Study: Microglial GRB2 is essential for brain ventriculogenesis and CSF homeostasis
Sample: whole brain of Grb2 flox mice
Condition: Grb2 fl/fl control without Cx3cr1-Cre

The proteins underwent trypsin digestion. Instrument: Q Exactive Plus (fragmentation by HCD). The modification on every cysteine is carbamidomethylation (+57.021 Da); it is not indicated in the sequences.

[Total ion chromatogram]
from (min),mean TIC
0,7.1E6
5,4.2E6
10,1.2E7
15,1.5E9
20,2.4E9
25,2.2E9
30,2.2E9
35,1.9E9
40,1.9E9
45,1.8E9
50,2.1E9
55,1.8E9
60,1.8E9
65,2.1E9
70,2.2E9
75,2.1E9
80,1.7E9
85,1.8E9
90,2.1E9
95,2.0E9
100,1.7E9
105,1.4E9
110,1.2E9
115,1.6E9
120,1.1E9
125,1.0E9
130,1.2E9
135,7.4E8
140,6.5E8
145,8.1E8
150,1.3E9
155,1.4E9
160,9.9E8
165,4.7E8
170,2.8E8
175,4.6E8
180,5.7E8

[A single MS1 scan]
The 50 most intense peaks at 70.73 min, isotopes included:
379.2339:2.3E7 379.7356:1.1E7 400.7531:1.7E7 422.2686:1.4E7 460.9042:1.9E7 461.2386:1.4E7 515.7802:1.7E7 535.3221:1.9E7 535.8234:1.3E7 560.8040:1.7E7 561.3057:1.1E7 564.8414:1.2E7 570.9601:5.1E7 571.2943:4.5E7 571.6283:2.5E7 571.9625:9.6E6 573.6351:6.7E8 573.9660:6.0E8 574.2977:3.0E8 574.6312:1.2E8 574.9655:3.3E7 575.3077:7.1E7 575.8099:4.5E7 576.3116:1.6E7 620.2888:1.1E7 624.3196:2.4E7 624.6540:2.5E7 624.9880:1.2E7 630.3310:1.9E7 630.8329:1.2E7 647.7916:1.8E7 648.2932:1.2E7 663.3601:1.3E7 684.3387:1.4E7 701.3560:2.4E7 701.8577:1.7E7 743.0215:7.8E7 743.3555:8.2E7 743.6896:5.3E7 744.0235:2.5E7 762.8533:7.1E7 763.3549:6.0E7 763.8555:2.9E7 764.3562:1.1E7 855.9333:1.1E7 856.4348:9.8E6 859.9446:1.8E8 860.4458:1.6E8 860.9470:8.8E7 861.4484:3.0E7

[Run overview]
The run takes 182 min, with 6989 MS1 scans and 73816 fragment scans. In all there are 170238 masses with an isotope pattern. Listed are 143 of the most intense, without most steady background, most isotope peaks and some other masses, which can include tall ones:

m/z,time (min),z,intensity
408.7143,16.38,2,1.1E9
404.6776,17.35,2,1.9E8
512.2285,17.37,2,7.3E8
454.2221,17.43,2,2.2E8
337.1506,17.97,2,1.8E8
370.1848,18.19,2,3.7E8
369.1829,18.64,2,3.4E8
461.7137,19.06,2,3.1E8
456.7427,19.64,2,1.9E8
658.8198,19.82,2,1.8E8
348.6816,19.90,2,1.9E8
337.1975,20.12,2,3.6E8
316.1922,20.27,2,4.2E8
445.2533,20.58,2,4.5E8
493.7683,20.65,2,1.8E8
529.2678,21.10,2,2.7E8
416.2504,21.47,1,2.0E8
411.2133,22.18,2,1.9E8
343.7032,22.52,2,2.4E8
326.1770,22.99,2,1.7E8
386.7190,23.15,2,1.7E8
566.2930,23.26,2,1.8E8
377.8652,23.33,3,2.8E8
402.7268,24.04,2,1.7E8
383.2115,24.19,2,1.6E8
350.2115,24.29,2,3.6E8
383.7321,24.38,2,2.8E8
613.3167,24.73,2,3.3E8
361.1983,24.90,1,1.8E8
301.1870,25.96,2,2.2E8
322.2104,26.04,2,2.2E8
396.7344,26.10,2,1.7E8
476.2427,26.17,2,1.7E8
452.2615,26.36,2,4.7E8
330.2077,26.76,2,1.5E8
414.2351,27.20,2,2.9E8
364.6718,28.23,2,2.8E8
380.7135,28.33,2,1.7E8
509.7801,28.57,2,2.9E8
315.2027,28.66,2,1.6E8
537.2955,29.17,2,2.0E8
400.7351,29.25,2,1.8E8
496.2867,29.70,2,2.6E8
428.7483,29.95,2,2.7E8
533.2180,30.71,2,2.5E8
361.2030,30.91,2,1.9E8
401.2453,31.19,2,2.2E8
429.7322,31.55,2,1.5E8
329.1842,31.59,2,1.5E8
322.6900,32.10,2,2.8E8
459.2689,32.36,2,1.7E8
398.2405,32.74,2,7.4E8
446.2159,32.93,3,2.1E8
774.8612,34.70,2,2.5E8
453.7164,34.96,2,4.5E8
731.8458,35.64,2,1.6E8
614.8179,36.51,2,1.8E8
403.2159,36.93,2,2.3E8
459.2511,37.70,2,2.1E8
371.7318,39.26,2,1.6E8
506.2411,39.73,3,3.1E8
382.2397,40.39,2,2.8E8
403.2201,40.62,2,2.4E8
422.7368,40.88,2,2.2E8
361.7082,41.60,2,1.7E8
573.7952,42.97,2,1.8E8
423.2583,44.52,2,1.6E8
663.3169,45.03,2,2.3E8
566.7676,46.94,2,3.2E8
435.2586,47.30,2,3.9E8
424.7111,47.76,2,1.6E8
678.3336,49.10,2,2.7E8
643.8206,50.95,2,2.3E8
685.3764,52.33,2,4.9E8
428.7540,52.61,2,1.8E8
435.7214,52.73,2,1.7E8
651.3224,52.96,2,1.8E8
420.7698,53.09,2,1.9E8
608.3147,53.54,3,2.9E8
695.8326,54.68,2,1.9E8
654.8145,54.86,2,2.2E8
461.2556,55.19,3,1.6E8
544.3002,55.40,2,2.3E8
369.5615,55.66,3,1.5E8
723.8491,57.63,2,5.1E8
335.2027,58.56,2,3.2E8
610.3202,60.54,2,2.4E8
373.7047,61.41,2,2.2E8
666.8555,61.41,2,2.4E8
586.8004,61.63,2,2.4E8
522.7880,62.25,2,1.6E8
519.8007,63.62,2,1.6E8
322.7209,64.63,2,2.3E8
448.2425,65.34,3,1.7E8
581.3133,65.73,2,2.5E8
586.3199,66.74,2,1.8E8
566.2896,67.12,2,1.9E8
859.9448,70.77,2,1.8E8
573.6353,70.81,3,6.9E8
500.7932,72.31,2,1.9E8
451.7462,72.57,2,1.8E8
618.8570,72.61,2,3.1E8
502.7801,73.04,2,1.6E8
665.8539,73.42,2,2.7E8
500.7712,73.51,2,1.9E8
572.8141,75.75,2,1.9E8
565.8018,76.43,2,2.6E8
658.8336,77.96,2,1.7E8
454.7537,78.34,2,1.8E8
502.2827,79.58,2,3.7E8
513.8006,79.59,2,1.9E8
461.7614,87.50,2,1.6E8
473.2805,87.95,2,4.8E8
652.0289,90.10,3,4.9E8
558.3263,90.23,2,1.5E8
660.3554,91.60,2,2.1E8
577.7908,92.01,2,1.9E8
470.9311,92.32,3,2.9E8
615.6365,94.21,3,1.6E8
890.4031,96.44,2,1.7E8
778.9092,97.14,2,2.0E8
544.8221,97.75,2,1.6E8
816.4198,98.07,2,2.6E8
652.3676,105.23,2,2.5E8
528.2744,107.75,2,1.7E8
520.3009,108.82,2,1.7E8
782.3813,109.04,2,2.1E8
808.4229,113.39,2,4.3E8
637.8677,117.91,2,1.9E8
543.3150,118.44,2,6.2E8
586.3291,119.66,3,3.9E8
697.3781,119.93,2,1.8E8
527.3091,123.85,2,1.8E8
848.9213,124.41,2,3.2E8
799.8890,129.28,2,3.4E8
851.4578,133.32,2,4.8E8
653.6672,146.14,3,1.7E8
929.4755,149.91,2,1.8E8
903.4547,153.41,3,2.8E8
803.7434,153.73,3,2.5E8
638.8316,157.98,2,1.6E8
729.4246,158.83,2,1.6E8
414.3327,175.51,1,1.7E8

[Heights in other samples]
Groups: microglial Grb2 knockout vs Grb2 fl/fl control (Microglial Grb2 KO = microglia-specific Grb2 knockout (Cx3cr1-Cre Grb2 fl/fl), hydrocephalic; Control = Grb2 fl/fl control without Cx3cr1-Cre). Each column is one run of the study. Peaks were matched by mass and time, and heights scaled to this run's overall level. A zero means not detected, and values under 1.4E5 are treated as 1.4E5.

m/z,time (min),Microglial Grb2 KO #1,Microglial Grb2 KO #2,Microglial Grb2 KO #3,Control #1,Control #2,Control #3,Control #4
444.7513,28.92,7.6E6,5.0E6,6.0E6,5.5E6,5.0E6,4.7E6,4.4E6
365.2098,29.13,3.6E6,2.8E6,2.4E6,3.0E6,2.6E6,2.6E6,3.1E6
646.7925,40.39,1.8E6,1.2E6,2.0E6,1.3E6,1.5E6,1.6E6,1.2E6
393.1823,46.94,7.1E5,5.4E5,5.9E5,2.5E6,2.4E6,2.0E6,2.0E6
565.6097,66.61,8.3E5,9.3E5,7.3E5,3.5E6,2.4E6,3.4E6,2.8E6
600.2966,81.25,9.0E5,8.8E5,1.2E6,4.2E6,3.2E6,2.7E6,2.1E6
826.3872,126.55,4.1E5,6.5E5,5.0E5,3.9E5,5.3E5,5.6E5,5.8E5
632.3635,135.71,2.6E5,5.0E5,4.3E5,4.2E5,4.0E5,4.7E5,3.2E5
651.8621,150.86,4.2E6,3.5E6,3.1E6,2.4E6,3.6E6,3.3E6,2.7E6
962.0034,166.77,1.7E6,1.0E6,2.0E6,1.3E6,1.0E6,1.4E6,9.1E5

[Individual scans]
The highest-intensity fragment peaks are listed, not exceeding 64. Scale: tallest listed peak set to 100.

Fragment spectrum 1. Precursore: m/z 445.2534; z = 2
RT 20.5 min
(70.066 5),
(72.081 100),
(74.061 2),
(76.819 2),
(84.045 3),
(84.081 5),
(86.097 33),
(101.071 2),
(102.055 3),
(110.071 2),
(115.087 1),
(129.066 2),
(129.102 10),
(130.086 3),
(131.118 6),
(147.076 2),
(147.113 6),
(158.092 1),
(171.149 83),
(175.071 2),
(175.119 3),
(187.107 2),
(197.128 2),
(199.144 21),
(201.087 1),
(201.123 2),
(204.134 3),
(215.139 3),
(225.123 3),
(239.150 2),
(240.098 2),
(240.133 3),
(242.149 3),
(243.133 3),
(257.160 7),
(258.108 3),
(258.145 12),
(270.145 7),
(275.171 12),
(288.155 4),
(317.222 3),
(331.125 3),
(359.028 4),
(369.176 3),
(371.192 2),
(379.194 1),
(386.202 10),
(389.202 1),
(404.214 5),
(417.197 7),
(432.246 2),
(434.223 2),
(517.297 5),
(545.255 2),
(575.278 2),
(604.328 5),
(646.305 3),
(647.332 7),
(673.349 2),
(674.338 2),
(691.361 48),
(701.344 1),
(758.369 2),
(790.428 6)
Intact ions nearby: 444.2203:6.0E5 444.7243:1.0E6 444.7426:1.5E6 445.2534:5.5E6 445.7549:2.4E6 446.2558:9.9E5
Marked peaks: 72.081 imm. V, 84.045 imm. E-H2O, 84.081 imm. K-NH3, 86.097 imm. L/I, 101.071 imm. Q, 102.055 imm. E, 129.102 y1-H2O+, 130.086 y1-NH3+, 147.076 int SS-CO, 147.113 y1+, 171.149 a2+, 175.071 int SS, 187.107 int VS, 199.144 b2+, 201.123 int SI, 215.139 int IE-CO, 225.123 int IE-H2O, 240.098 int EQ-H2O, 243.133 int IE, 257.160 y2-H2O+, 258.108 int EQ, 258.145 y2-NH3+, 270.145 int SSI-H2O, 275.171 y2+, 288.155 int SSI, 371.192 int IEQ, 386.202 y3-H2O+, 404.214 y3+, 417.197 int SSIE, 517.297 y4+, 604.328 y5+, 673.349 y6-H2O+, 674.338 y6-NH3+, 691.361 y6+, 790.428 y7+
Candidate: VVSSIEQK, probability 0.99
From: 14-3-3 protein zeta/delta (Ywhaz, P63101)

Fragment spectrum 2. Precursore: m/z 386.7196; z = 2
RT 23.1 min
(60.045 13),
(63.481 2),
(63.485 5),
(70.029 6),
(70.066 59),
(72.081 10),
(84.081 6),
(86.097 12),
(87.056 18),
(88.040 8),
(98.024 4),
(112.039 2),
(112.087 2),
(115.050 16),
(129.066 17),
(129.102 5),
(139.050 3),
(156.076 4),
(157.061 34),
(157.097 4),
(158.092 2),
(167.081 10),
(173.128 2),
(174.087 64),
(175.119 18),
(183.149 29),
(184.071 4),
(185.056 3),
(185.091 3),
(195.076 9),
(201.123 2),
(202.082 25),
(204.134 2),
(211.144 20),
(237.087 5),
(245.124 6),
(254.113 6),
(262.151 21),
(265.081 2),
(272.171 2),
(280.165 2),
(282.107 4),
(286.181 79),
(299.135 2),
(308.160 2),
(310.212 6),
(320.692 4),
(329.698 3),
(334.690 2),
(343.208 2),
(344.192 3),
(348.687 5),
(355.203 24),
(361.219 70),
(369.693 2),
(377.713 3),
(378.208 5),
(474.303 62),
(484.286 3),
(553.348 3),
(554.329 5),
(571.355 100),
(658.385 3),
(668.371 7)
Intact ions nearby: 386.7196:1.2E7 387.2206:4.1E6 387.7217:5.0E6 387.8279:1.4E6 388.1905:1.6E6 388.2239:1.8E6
Marked peaks: 60.045 imm. S, 70.066 imm. P, 72.081 imm. V, 86.097 imm. L/I, 87.056 a1+, 112.087 imm. R-NH3, 157.097 int SP-CO, 158.092 y1-NH3+, 167.081 int SP-H2O, 174.087 a2+, 175.119 y1+, 183.149 int PL-CO, 184.071 b2-H2O+, 185.056 b2-NH3+, 185.091 int SP, 202.082 b2+, 211.144 int PL, 245.124 y2-NH3+, 262.151 y2+, 282.107 b3-NH3+, 286.181 y5++, 299.135 b3+, 310.212 int PLV, 320.692 y6-H2O++, 329.698 y6++, 343.208 y3-H2O+, 344.192 y3-NH3+, 361.219 y3+, 377.713 precursor-H2O++, 378.208 precursor-NH3++, 474.303 y4+, 553.348 y5-H2O+, 554.329 y5-NH3+, 571.355 y5+, 658.385 y6+
Candidate: NSPLVSR, probability 0.99
From: Malate dehydrogenase, mitochondrial (Mdh2, P08249)

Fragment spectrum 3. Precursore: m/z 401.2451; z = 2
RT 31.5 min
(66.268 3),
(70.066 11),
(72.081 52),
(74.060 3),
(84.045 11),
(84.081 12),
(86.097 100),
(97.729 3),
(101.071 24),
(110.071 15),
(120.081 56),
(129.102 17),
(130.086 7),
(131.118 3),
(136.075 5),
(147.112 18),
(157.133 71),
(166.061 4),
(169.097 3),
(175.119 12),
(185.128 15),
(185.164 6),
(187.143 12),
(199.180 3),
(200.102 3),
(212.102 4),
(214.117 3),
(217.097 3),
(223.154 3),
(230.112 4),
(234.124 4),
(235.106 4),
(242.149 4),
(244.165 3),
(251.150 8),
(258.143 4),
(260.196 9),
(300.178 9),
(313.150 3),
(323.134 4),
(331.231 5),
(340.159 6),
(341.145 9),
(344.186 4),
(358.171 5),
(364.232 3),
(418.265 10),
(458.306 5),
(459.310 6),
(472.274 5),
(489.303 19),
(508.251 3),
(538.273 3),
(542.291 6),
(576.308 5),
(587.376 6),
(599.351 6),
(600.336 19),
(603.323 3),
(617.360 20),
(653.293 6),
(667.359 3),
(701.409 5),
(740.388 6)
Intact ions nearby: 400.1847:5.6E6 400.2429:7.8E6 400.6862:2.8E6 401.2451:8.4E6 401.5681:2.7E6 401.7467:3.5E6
Marked peaks: 84.045 imm. Q-NH3, 84.081 imm. K-NH3, 86.097 imm. L/I, 101.071 imm. Q, 129.102 y1-H2O+, 130.086 y1-NH3+, 147.112 y1+, 157.133 a2+, 185.128 b2+, 200.102 int QA, 212.102 int ASA-H2O, 230.112 int ASA, 242.149 int LQ, 260.196 y2+, 300.178 y6-H2O++, 331.231 y3+, 358.171 int QASA, 418.265 y4+, 472.274 y5-NH3+, 489.303 y5+, 542.291 b6+, 599.351 y6-H2O+, 600.336 y6-NH3+, 617.360 y6+
Candidate: ALQASALK, probability 0.99
From: Fructose-bisphosphate aldolase A (Aldoa, P05064)

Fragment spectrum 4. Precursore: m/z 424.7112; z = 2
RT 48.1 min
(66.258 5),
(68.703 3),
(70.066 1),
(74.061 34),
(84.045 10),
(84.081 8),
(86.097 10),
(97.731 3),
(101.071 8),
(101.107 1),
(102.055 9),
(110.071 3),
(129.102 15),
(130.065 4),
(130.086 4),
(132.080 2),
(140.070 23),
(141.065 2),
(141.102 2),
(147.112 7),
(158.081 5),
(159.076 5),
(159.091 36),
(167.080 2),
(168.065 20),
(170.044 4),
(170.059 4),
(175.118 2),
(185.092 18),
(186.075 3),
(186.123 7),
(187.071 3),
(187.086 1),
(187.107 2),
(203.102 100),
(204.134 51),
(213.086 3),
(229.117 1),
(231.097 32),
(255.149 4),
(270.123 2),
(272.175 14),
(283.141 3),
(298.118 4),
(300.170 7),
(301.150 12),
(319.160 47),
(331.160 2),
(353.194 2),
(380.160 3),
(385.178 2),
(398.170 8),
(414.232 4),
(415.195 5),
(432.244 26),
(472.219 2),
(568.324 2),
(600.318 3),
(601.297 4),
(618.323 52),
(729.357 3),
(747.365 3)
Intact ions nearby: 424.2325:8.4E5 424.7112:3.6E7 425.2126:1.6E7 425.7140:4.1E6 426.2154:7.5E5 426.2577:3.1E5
Marked peaks: 74.061 a1+, 84.045 imm. E-H2O, 84.081 imm. K-NH3, 86.097 imm. L/I, 101.107 imm. K, 102.055 imm. E, 129.102 y1-H2O+, 130.086 y1-NH3+, 147.112 y1+, 159.091 imm. W, 186.123 y2-H2O+, 187.107 y2-NH3+, 203.102 a2+, 204.134 y2+, 213.086 b2-H2O+, 229.117 int LD, 231.097 b2+, 272.175 int WL-CO, 300.170 int WL, 301.150 y3-H2O+, 319.160 y3+, 414.232 y4-H2O+, 415.195 int WLD, 432.244 y4+, 472.219 int WLDG, 600.318 y5-H2O+, 601.297 y5-NH3+, 618.323 y5+, 729.357 y6-H2O+, 747.365 y6+
Candidate: TEWLDGK, probability 0.99
From: Peptidyl-prolyl cis-trans isomerase A (Ppia, P17742)

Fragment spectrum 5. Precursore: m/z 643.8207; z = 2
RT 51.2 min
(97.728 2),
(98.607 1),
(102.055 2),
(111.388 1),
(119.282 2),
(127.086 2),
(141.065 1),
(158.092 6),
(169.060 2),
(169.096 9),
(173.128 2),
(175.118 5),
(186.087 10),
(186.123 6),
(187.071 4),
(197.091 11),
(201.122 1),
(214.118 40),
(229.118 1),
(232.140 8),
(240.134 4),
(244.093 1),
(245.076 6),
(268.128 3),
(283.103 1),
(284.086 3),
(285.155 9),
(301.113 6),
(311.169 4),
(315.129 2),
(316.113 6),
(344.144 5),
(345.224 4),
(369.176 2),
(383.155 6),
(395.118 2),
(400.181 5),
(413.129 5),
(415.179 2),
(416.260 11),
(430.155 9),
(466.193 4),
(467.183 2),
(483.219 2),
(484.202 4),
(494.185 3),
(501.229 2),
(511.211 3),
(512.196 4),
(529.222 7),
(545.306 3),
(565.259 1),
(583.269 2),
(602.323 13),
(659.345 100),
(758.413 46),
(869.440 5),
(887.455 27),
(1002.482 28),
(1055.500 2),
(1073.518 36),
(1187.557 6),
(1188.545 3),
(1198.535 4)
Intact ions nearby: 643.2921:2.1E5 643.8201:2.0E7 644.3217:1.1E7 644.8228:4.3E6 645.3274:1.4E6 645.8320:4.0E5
Marked peaks: 102.055 imm. E, 158.092 y1-NH3+, 175.118 y1+, 186.087 int NA, 186.123 a2+, 187.071 int AD, 197.091 b2-NH3+, 201.122 int EV-CO, 214.118 b2+, 229.118 int EV, 232.140 y2+, 244.093 int GGE, 245.076 int DE, 268.128 b3-NH3+, 285.155 b3+, 301.113 int NAD, 315.129 int GGEA, 316.113 int ADE, 344.144 int DEV, 345.224 y3+, 383.155 b4-NH3+, 400.181 b4+, 415.179 int ADEV, 416.260 y4+, 430.155 int NADE, 501.229 a5+, 511.211 b5-H2O+, 512.196 b5-NH3+, 529.222 b5+, 545.306 y5+, 602.323 y6+, 659.345 y7+, 758.413 y8+, 869.440 y9-H2O+, 887.455 y9+, 1002.482 y10+, 1055.500 b11+, 1073.518 y11+, 1187.557 y12+
Candidate: VNADEVGGEALGR, probability 0.99
From: Beta-globin (Hbb-bs, A8DUK4)

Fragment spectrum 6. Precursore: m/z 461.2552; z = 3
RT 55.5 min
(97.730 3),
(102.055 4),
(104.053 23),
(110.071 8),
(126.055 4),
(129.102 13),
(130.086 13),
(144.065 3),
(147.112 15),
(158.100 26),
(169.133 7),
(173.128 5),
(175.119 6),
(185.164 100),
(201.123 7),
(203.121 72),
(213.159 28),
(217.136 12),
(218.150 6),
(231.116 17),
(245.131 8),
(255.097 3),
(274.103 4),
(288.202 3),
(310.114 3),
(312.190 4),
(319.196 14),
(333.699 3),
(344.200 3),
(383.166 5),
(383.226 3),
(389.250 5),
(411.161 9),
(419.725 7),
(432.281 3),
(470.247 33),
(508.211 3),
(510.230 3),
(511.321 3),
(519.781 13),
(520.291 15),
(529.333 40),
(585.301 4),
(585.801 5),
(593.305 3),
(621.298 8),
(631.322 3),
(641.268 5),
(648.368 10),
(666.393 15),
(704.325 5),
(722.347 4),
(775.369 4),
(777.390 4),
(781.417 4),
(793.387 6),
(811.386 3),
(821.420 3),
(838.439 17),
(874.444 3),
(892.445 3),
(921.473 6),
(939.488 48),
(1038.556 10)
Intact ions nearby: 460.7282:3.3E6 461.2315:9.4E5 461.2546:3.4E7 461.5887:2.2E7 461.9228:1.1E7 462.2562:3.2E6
Marked peaks: 104.053 imm. M, 110.071 imm. H, 129.102 y1-H2O+, 130.086 y1-NH3+, 147.112 y1+, 185.164 a2+, 201.123 y2-NH3+, 203.121 int MV-CO, 213.159 b2+, 217.136 int IM-CO, 218.150 y2+, 231.116 int MV, 245.131 int IM, 274.103 int TGD, 310.114 int GDH, 312.190 int PIT, 319.196 y3+, 333.699 y6++, 344.200 b3+, 383.226 int PITA, 411.161 int TGDH, 419.725 y8++, 432.281 y4+, 470.247 y9++, 511.321 y5-H2O+, 519.781 y10++, 529.333 y5+, 585.301 y11++, 585.801 y11++ M+1, 666.393 y6+, 781.417 y7+, 821.420 y8-NH3+, 838.439 y8+, 921.473 y9-H2O+, 939.488 y9+, 1038.556 y10+
Candidate: VIMVTGDHPITAK, probability 0.99
From: Sodium/potassium-transporting ATPase subunit alpha-3 (Atp1a3, Q6PIC6) (or a close relative)

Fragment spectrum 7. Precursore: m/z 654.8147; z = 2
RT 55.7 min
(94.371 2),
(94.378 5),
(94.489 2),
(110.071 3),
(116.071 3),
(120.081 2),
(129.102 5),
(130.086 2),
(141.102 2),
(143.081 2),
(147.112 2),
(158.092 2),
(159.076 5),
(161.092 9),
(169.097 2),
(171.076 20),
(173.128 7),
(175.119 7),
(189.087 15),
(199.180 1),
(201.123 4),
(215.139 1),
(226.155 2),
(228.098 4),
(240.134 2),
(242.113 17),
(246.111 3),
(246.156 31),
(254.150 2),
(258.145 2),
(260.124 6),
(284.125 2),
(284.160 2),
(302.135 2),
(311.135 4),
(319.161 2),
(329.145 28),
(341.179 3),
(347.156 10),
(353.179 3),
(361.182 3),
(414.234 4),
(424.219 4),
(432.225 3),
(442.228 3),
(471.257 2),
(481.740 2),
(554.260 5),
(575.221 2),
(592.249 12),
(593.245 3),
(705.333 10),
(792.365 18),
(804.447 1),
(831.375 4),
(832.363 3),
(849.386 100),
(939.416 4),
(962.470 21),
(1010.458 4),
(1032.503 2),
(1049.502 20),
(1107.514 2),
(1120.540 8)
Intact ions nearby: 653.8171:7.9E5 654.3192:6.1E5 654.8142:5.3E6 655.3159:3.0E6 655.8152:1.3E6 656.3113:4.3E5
Marked peaks: 158.092 y1-NH3+, 159.076 int SA, 161.092 a2+, 171.076 b2-H2O+, 173.128 int SI-CO, 175.119 y1+, 189.087 b2+, 201.123 int SI, 240.134 int SIG-H2O, 242.113 b3-H2O+, 246.156 y2+, 258.145 int SIG, 260.124 b3+, 319.161 a4+, 329.145 b4-H2O+, 347.156 b4+, 361.182 y3+, 442.228 b5-H2O+, 481.740 y9++, 575.221 y5-NH3+, 592.249 y5+, 705.333 y6+, 792.365 y7+, 831.375 y8-H2O+, 832.363 y8-NH3+, 849.386 y8+, 962.470 y9+, 1049.502 y10+, 1120.540 y11+
Candidate: TSASIGSLCADAR, probability 0.99
From: Myelin proteolipid protein (Plp1, P60202)

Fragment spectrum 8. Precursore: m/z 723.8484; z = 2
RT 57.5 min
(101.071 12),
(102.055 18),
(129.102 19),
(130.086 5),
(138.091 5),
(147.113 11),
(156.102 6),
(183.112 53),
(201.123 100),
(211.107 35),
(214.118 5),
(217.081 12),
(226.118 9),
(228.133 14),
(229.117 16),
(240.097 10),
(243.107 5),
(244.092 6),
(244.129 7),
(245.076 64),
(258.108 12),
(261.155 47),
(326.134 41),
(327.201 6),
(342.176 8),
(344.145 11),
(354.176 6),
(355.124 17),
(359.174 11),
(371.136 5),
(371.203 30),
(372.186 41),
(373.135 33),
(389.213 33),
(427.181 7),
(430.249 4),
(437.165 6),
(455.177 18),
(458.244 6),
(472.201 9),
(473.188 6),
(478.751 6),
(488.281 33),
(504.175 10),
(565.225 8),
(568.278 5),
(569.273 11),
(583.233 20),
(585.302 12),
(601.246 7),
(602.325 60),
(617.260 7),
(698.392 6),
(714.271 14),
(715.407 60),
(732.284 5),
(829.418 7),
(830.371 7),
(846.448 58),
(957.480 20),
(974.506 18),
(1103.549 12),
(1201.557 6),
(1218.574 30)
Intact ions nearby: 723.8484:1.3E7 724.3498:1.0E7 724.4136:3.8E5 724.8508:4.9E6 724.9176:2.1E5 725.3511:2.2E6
Marked peaks: 101.071 imm. Q, 102.055 a1+, 129.102 y1-H2O+, 130.086 y1-NH3+, 147.113 y1+, 201.123 a2+, 211.107 b2-H2O+, 214.118 int NV, 217.081 int DE-CO, 228.133 int LN, 229.117 b2+, 240.097 int EQ-H2O, 243.107 int QN, 244.129 y2-NH3+, 245.076 int DE, 258.108 int EQ, 261.155 y2+, 326.134 b3-H2O+, 327.201 int LNV, 342.176 int NVQ, 344.145 b3+, 355.124 int DEQ-H2O, 359.174 int MLN, 371.203 y3-H2O+, 372.186 y3-NH3+, 373.135 int DEQ, 389.213 y3+, 455.177 b4-H2O+, 458.244 int MLNV, 472.201 int VDEQ, 473.188 b4+, 488.281 y4+, 504.175 int DEQM, 583.233 b5-H2O+, 585.302 y5-NH3+, 601.246 b5+, 602.325 y5+, 714.271 b6-H2O+, 715.407 y6+, 732.284 b6+, 829.418 y7-NH3+, 846.448 y7+, 957.480 y8-NH3+, 974.506 y8+, 1103.549 y9+, 1201.557 y10-NH3+, 1218.574 y10+
Candidate: EVDEQMLNVQNK, probability 0.99
From: Tubulin beta-2A chain (Tubb2a, Q7TMM9) (or a close relative)

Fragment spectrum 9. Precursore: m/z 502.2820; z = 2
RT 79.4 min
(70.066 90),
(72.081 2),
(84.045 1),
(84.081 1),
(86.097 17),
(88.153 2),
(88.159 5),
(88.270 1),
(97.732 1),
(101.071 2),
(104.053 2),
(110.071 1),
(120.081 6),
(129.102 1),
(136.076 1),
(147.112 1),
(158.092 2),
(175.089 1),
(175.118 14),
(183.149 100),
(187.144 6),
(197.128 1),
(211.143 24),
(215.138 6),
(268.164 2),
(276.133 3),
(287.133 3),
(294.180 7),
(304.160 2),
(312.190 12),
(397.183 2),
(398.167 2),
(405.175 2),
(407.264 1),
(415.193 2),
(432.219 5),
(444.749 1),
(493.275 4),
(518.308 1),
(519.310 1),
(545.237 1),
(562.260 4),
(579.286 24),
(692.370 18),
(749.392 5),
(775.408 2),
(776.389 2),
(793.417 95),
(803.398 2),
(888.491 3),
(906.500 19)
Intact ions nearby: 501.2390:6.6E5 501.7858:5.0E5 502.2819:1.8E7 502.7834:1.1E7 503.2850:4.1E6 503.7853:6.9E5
Marked peaks: 70.066 imm. P, 84.045 imm. E-H2O, 86.097 imm. L/I, 101.071 imm. Q, 120.081 imm. F, 158.092 y1-NH3+, 175.118 y1+, 183.149 a2+, 187.144 int IT-CO, 197.128 int IT-H2O, 211.143 b2+, 215.138 int IT, 276.133 int FQ, 287.133 y2-NH3+, 294.180 b3-H2O+, 304.160 y2+, 312.190 b3+, 405.175 int FQE, 407.264 b4-H2O+, 415.193 y3-NH3+, 432.219 y3+, 444.749 y7-H2O++, 493.275 precursor-H2O++, 562.260 y4-NH3+, 579.286 y4+, 692.370 y5+, 775.408 y6-H2O+, 776.389 y6-NH3+, 793.417 y6+, 888.491 y7-H2O+, 906.500 y7+
Candidate: PITIFQER, probability 0.99
From: Glyceraldehyde-3-phosphate dehydrogenase (Gapdh, P16858)

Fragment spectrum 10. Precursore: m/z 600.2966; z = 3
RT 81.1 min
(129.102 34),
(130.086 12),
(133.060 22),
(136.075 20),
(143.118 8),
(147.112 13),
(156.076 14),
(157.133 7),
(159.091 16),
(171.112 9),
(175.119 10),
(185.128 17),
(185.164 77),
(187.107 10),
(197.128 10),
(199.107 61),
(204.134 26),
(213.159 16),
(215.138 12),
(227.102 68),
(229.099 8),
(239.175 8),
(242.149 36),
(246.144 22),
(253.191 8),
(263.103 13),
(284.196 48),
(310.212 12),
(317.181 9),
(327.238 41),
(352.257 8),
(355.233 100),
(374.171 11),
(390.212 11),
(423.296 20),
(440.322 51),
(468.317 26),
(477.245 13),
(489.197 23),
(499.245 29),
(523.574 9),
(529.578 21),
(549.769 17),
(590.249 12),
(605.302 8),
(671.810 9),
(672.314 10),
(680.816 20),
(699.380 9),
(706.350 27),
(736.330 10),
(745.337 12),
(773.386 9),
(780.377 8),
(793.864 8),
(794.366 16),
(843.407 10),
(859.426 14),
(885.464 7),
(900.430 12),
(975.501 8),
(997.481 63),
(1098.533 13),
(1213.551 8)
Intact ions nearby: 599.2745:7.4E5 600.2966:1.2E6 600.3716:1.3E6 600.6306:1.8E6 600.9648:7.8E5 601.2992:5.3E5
Marked peaks: 129.102 y1-H2O+, 130.086 y1-NH3+, 147.112 y1+, 159.091 imm. W, 185.164 a2+, 187.107 y2-NH3+, 204.134 y2+, 213.159 b2+, 310.212 b3+, 374.171 int PEF, 390.212 y3+, 477.245 y4+, 489.197 int PEFD, 499.245 y9++, 529.578 y14+++, 549.769 y10++, 605.302 y5+, 671.810 y12-H2O++, 672.314 y12-H2O++ M+1, 680.816 y12++, 706.350 y6+, 736.330 y13-H2O++, 745.337 y13++, 793.864 y14++, 843.407 y7+, 900.430 y8+, 997.481 y9+, 1098.533 y10+, 1213.551 y11+
Candidate: VIPEFDTPGHTQSWGK, probability 0.99
From: Beta-hexosaminidase subunit beta (Hexb, P20060)

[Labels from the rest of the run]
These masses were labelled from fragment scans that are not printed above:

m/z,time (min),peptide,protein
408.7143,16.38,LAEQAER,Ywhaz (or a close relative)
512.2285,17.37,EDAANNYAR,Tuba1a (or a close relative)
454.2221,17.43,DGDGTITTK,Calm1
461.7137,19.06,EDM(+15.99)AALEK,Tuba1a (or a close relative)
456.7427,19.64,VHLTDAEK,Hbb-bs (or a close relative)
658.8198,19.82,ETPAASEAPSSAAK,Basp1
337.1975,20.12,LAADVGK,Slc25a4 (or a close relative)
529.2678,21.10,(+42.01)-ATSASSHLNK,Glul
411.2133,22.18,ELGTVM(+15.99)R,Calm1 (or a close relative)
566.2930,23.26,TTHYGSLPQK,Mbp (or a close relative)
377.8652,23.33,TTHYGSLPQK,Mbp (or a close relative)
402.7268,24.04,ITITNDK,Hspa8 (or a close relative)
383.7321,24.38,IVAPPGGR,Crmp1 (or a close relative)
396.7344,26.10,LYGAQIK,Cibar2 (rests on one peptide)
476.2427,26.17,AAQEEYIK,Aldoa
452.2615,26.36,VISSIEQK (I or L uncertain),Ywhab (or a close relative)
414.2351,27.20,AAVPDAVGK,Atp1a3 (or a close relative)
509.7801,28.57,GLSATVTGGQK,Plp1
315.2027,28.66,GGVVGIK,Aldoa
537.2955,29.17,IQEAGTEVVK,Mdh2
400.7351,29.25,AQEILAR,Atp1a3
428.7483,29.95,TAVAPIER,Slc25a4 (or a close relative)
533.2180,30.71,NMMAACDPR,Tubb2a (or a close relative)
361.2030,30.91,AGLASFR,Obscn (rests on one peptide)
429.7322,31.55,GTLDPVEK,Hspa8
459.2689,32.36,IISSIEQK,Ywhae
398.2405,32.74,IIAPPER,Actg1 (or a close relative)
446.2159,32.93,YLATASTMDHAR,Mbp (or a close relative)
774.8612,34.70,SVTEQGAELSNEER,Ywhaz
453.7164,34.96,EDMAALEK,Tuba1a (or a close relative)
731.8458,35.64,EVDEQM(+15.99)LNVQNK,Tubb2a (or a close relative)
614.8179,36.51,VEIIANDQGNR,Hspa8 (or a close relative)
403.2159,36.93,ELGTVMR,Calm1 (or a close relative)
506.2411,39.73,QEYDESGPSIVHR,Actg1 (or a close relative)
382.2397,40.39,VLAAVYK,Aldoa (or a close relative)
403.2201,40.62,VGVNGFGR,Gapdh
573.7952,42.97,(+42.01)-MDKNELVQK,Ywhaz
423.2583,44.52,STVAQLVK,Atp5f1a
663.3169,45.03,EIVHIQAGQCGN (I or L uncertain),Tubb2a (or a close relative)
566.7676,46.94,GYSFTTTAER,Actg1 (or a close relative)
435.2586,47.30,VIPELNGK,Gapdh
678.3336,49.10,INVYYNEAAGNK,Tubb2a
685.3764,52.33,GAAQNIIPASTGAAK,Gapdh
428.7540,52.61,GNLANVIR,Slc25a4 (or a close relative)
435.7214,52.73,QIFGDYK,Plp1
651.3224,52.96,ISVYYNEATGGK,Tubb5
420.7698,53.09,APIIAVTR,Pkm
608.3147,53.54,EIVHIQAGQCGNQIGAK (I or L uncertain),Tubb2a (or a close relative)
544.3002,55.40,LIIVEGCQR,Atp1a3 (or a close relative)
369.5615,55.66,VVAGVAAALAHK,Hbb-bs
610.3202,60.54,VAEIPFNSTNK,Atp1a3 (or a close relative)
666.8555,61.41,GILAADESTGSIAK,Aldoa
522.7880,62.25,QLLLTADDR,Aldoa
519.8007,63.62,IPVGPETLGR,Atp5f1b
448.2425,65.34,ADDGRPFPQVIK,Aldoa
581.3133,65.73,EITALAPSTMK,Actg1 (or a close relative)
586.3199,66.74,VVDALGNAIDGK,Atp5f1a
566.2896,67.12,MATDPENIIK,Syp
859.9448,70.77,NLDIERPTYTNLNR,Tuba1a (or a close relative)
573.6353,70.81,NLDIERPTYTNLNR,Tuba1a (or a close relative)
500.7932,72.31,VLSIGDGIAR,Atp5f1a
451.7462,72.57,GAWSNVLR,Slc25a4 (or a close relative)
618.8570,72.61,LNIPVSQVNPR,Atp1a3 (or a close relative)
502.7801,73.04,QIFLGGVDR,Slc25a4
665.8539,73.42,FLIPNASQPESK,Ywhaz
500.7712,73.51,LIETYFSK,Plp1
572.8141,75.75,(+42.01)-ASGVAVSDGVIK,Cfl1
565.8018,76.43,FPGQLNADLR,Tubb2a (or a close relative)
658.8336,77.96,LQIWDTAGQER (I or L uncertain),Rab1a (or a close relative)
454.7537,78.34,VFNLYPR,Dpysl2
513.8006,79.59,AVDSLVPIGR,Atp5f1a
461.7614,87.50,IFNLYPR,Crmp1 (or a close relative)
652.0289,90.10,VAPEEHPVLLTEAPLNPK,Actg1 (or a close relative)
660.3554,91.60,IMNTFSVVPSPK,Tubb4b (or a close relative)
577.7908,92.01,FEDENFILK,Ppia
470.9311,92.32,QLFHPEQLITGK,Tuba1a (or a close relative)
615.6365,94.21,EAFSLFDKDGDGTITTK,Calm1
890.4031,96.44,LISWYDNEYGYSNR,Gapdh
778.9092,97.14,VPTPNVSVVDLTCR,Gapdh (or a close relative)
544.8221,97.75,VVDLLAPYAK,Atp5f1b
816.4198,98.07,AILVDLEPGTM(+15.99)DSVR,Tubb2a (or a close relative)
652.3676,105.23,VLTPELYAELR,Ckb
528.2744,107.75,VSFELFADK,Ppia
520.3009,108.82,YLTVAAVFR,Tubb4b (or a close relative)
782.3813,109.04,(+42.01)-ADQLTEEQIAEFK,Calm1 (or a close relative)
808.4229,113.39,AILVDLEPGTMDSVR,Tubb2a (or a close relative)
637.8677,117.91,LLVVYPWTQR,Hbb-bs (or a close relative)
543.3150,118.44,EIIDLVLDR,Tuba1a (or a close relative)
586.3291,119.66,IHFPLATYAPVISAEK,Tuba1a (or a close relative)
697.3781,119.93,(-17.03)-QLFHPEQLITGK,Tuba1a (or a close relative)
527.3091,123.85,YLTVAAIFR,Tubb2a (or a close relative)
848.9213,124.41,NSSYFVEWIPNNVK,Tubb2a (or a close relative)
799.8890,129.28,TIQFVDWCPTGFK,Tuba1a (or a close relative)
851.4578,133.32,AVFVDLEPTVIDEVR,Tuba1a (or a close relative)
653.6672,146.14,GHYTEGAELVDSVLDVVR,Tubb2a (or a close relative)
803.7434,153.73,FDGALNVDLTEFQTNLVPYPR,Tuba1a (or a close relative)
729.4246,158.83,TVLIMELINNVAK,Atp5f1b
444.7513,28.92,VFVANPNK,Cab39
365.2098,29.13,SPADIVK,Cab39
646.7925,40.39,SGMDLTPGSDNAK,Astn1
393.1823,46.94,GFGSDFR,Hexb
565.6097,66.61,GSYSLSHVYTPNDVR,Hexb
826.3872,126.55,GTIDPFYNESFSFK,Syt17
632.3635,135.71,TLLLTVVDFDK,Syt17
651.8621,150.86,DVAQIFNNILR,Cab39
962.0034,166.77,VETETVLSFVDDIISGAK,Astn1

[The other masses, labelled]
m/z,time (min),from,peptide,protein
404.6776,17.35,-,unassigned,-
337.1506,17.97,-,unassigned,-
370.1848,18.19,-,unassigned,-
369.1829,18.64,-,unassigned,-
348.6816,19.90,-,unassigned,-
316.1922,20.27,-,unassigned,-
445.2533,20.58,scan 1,VVSSIEQK,Ywhaz
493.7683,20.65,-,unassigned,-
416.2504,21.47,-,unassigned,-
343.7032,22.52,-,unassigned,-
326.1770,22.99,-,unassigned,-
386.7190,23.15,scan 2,NSPLVSR,Mdh2
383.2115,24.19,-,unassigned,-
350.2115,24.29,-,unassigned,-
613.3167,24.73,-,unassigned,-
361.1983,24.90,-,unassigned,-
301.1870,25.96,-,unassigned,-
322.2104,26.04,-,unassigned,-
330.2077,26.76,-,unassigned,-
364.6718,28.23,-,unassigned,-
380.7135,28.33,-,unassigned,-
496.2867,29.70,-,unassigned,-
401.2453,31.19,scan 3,ALQASALK,Aldoa
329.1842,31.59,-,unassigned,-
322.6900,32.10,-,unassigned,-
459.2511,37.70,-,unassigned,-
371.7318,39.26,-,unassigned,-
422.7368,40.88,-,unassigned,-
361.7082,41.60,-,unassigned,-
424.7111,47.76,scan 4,TEWLDGK,Ppia
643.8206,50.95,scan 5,VNADEVGGEALGR,Hbb-bs
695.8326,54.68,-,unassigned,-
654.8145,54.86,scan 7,TSASIGSLCADAR,Plp1
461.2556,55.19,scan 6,VIMVTGDHPITAK,Atp1a3 (or a close relative)
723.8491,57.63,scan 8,EVDEQMLNVQNK,Tubb2a (or a close relative)
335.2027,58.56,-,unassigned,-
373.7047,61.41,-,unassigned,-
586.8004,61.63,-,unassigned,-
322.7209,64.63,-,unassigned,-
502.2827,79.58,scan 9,PITIFQER,Gapdh
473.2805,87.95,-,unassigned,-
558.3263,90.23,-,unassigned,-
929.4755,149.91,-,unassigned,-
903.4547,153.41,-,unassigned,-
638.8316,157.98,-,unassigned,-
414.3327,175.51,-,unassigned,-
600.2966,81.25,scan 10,VIPEFDTPGHTQSWGK,Hexb

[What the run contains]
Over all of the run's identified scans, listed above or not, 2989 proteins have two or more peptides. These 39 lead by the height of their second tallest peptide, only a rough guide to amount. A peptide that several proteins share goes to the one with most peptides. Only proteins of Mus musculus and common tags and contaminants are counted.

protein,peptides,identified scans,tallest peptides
"Tubulin alpha-1A chain (Tuba1a, P68369) (or a close relative)",75,668,8.5E8 7.3E8 6.9E8
"Actin, cytoplasmic 2 (Actg1, P63260)",40,311,7.4E8 5.6E8 4.9E8
"Glyceraldehyde-3-phosphate dehydrogenase (Gapdh, P16858)",41,298,4.9E8 4.9E8 3.9E8
"14-3-3 protein zeta/delta (Ywhaz, P63101)",28,138,1.1E9 4.5E8 4.5E8
"Tubulin beta-2A chain (Tubb2a, Q7TMM9)",75,758,5.1E8 4.3E8 4.2E8
"Sodium/potassium-transporting ATPase subunit alpha-3 (Atp1a3, Q6PIC6)",70,270,3.1E8 2.9E8 2.4E8
"Isoform 4 of Myelin basic protein (Mbp, P04370-4)",18,67,2.8E8 2.8E8 2.2E8
"ADP/ATP translocase 1 (Slc25a4, P48962)",37,125,3.6E8 2.7E8 1.8E8
"Fructose-bisphosphate aldolase A (Aldoa, P05064)",40,134,2.8E8 2.4E8 2.2E8
"Dihydropyrimidinase-related protein 1 (Crmp1, P97427)",43,144,2.8E8 2.3E8 1.7E8
"Heat shock cognate 71 kDa protein (Hspa8, P63017)",51,185,2.4E8 2.2E8 1.8E8
"Calmodulin-1 (Calm1, P0DP26)",16,59,2.3E8 2.2E8 2.1E8
"Myelin proteolipid protein (Plp1, P60202)",9,35,2.9E8 2.2E8 1.9E8
"Elongation factor 1-alpha 1 (Eef1a1, P10126)",28,104,2.5E8 2.0E8 1.5E8
"ATP synthase F(1) complex subunit alpha, mitochondrial (Atp5f1a, Q03265)",45,169,1.9E8 1.9E8 1.8E8
"Beta-globin (Hbb-bs, A8DUK4)",21,113,2.3E8 1.9E8 1.9E8
"Dihydropyrimidinase-related protein 2 (Dpysl2, O08553)",31,165,2.8E8 1.8E8 1.5E8
"Tubulin beta-4B chain (Tubb4b, P68372)",14,109,2.1E8 1.7E8 1.5E8
"Peptidyl-prolyl cis-trans isomerase A (Ppia, P17742)",12,79,1.9E8 1.7E8 1.6E8
"Malate dehydrogenase, mitochondrial (Mdh2, P08249)",25,73,2.0E8 1.7E8 1.4E8
"ATP synthase F(1) complex catalytic subunit beta, mitochondrial (Atp5f1b, P56480)",37,235,1.6E8 1.6E8 1.6E8
"Pyruvate kinase PKM (Pkm, P52480)",46,131,1.9E8 1.4E8 1.2E8
"14-3-3 protein epsilon (Ywhae, P62259)",25,110,1.7E8 1.4E8 9.5E7
"Hemoglobin subunit alpha (Hba, P01942)",15,83,1.5E8 1.4E8 8.8E7
"Cofilin-1 (Cfl1, P18760)",21,68,1.9E8 1.4E8 1.3E8
"Triosephosphate isomerase (Tpi1, P17751)",17,46,1.4E8 1.4E8 1.3E8
"14-3-3 protein gamma (Ywhag, P61982)",16,44,1.5E8 1.4E8 1.2E8
"Beta-synuclein (Sncb, Q91ZZ3)",11,21,2.2E8 1.4E8 1.4E8
"Creatine kinase B-type (Ckb, Q04447)",28,235,2.5E8 1.3E8 1.2E8
"Heat shock protein HSP 90-beta (Hsp90ab1, P11499)",47,132,1.6E8 1.3E8 1.3E8
"Malate dehydrogenase, cytoplasmic (Mdh1, P14152)",22,63,1.7E8 1.3E8 1.3E8
"Tubulin beta-3 chain (Tubb3, Q9ERD7)",24,116,1.3E8 1.1E8 1.0E8
"Sodium/potassium-transporting ATPase subunit beta-1 (Atp1b1, P14094)",18,39,1.9E8 1.1E8 9.6E7
"Neuronal membrane glycoprotein M6-a (Gpm6a, P35802)",10,38,1.5E8 1.1E8 4.0E7
"Brain acid soluble protein 1 (Basp1, Q91XV3)",21,51,1.8E8 1.0E8 6.9E7
"Guanine nucleotide-binding protein G(I)/G(S)/G(T) subunit beta-1 (Gnb1, P62874)",9,17,2.2E8 9.9E7 8.7E7
"Citrate synthase, mitochondrial (Cs, Q9CZU6)",29,69,1.0E8 9.8E7 5.6E7
"Phosphatidylethanolamine-binding protein 1 (Pebp1, P70296)",15,33,1.0E8 9.8E7 8.3E7
"Dihydropyrimidinase-related protein 3 (Dpysl3, Q62188)",28,110,1.3E8 9.7E7 9.1E7

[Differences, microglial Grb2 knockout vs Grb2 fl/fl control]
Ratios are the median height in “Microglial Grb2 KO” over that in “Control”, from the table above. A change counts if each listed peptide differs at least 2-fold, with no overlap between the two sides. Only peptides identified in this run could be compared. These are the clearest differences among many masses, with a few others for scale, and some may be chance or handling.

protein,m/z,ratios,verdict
"Astrotactin-1 (Astn1, Q61137)","646.7925, 962.0034","1.3, 1.48",no clear difference
"Calcium-binding protein 39 (Cab39, Q06138)","444.7513, 365.2098, 651.8621","1.2, 1, 1.2",no clear difference
"Synaptotagmin-17 (Syt17, Q920M7)","632.3635, 826.3872","1, 0.92",no clear difference
"Beta-hexosaminidase subunit beta (Hexb, P20060)","600.2966, 565.6097, 393.1823","0.31, 0.27, 0.27",down in Microglial Grb2 KO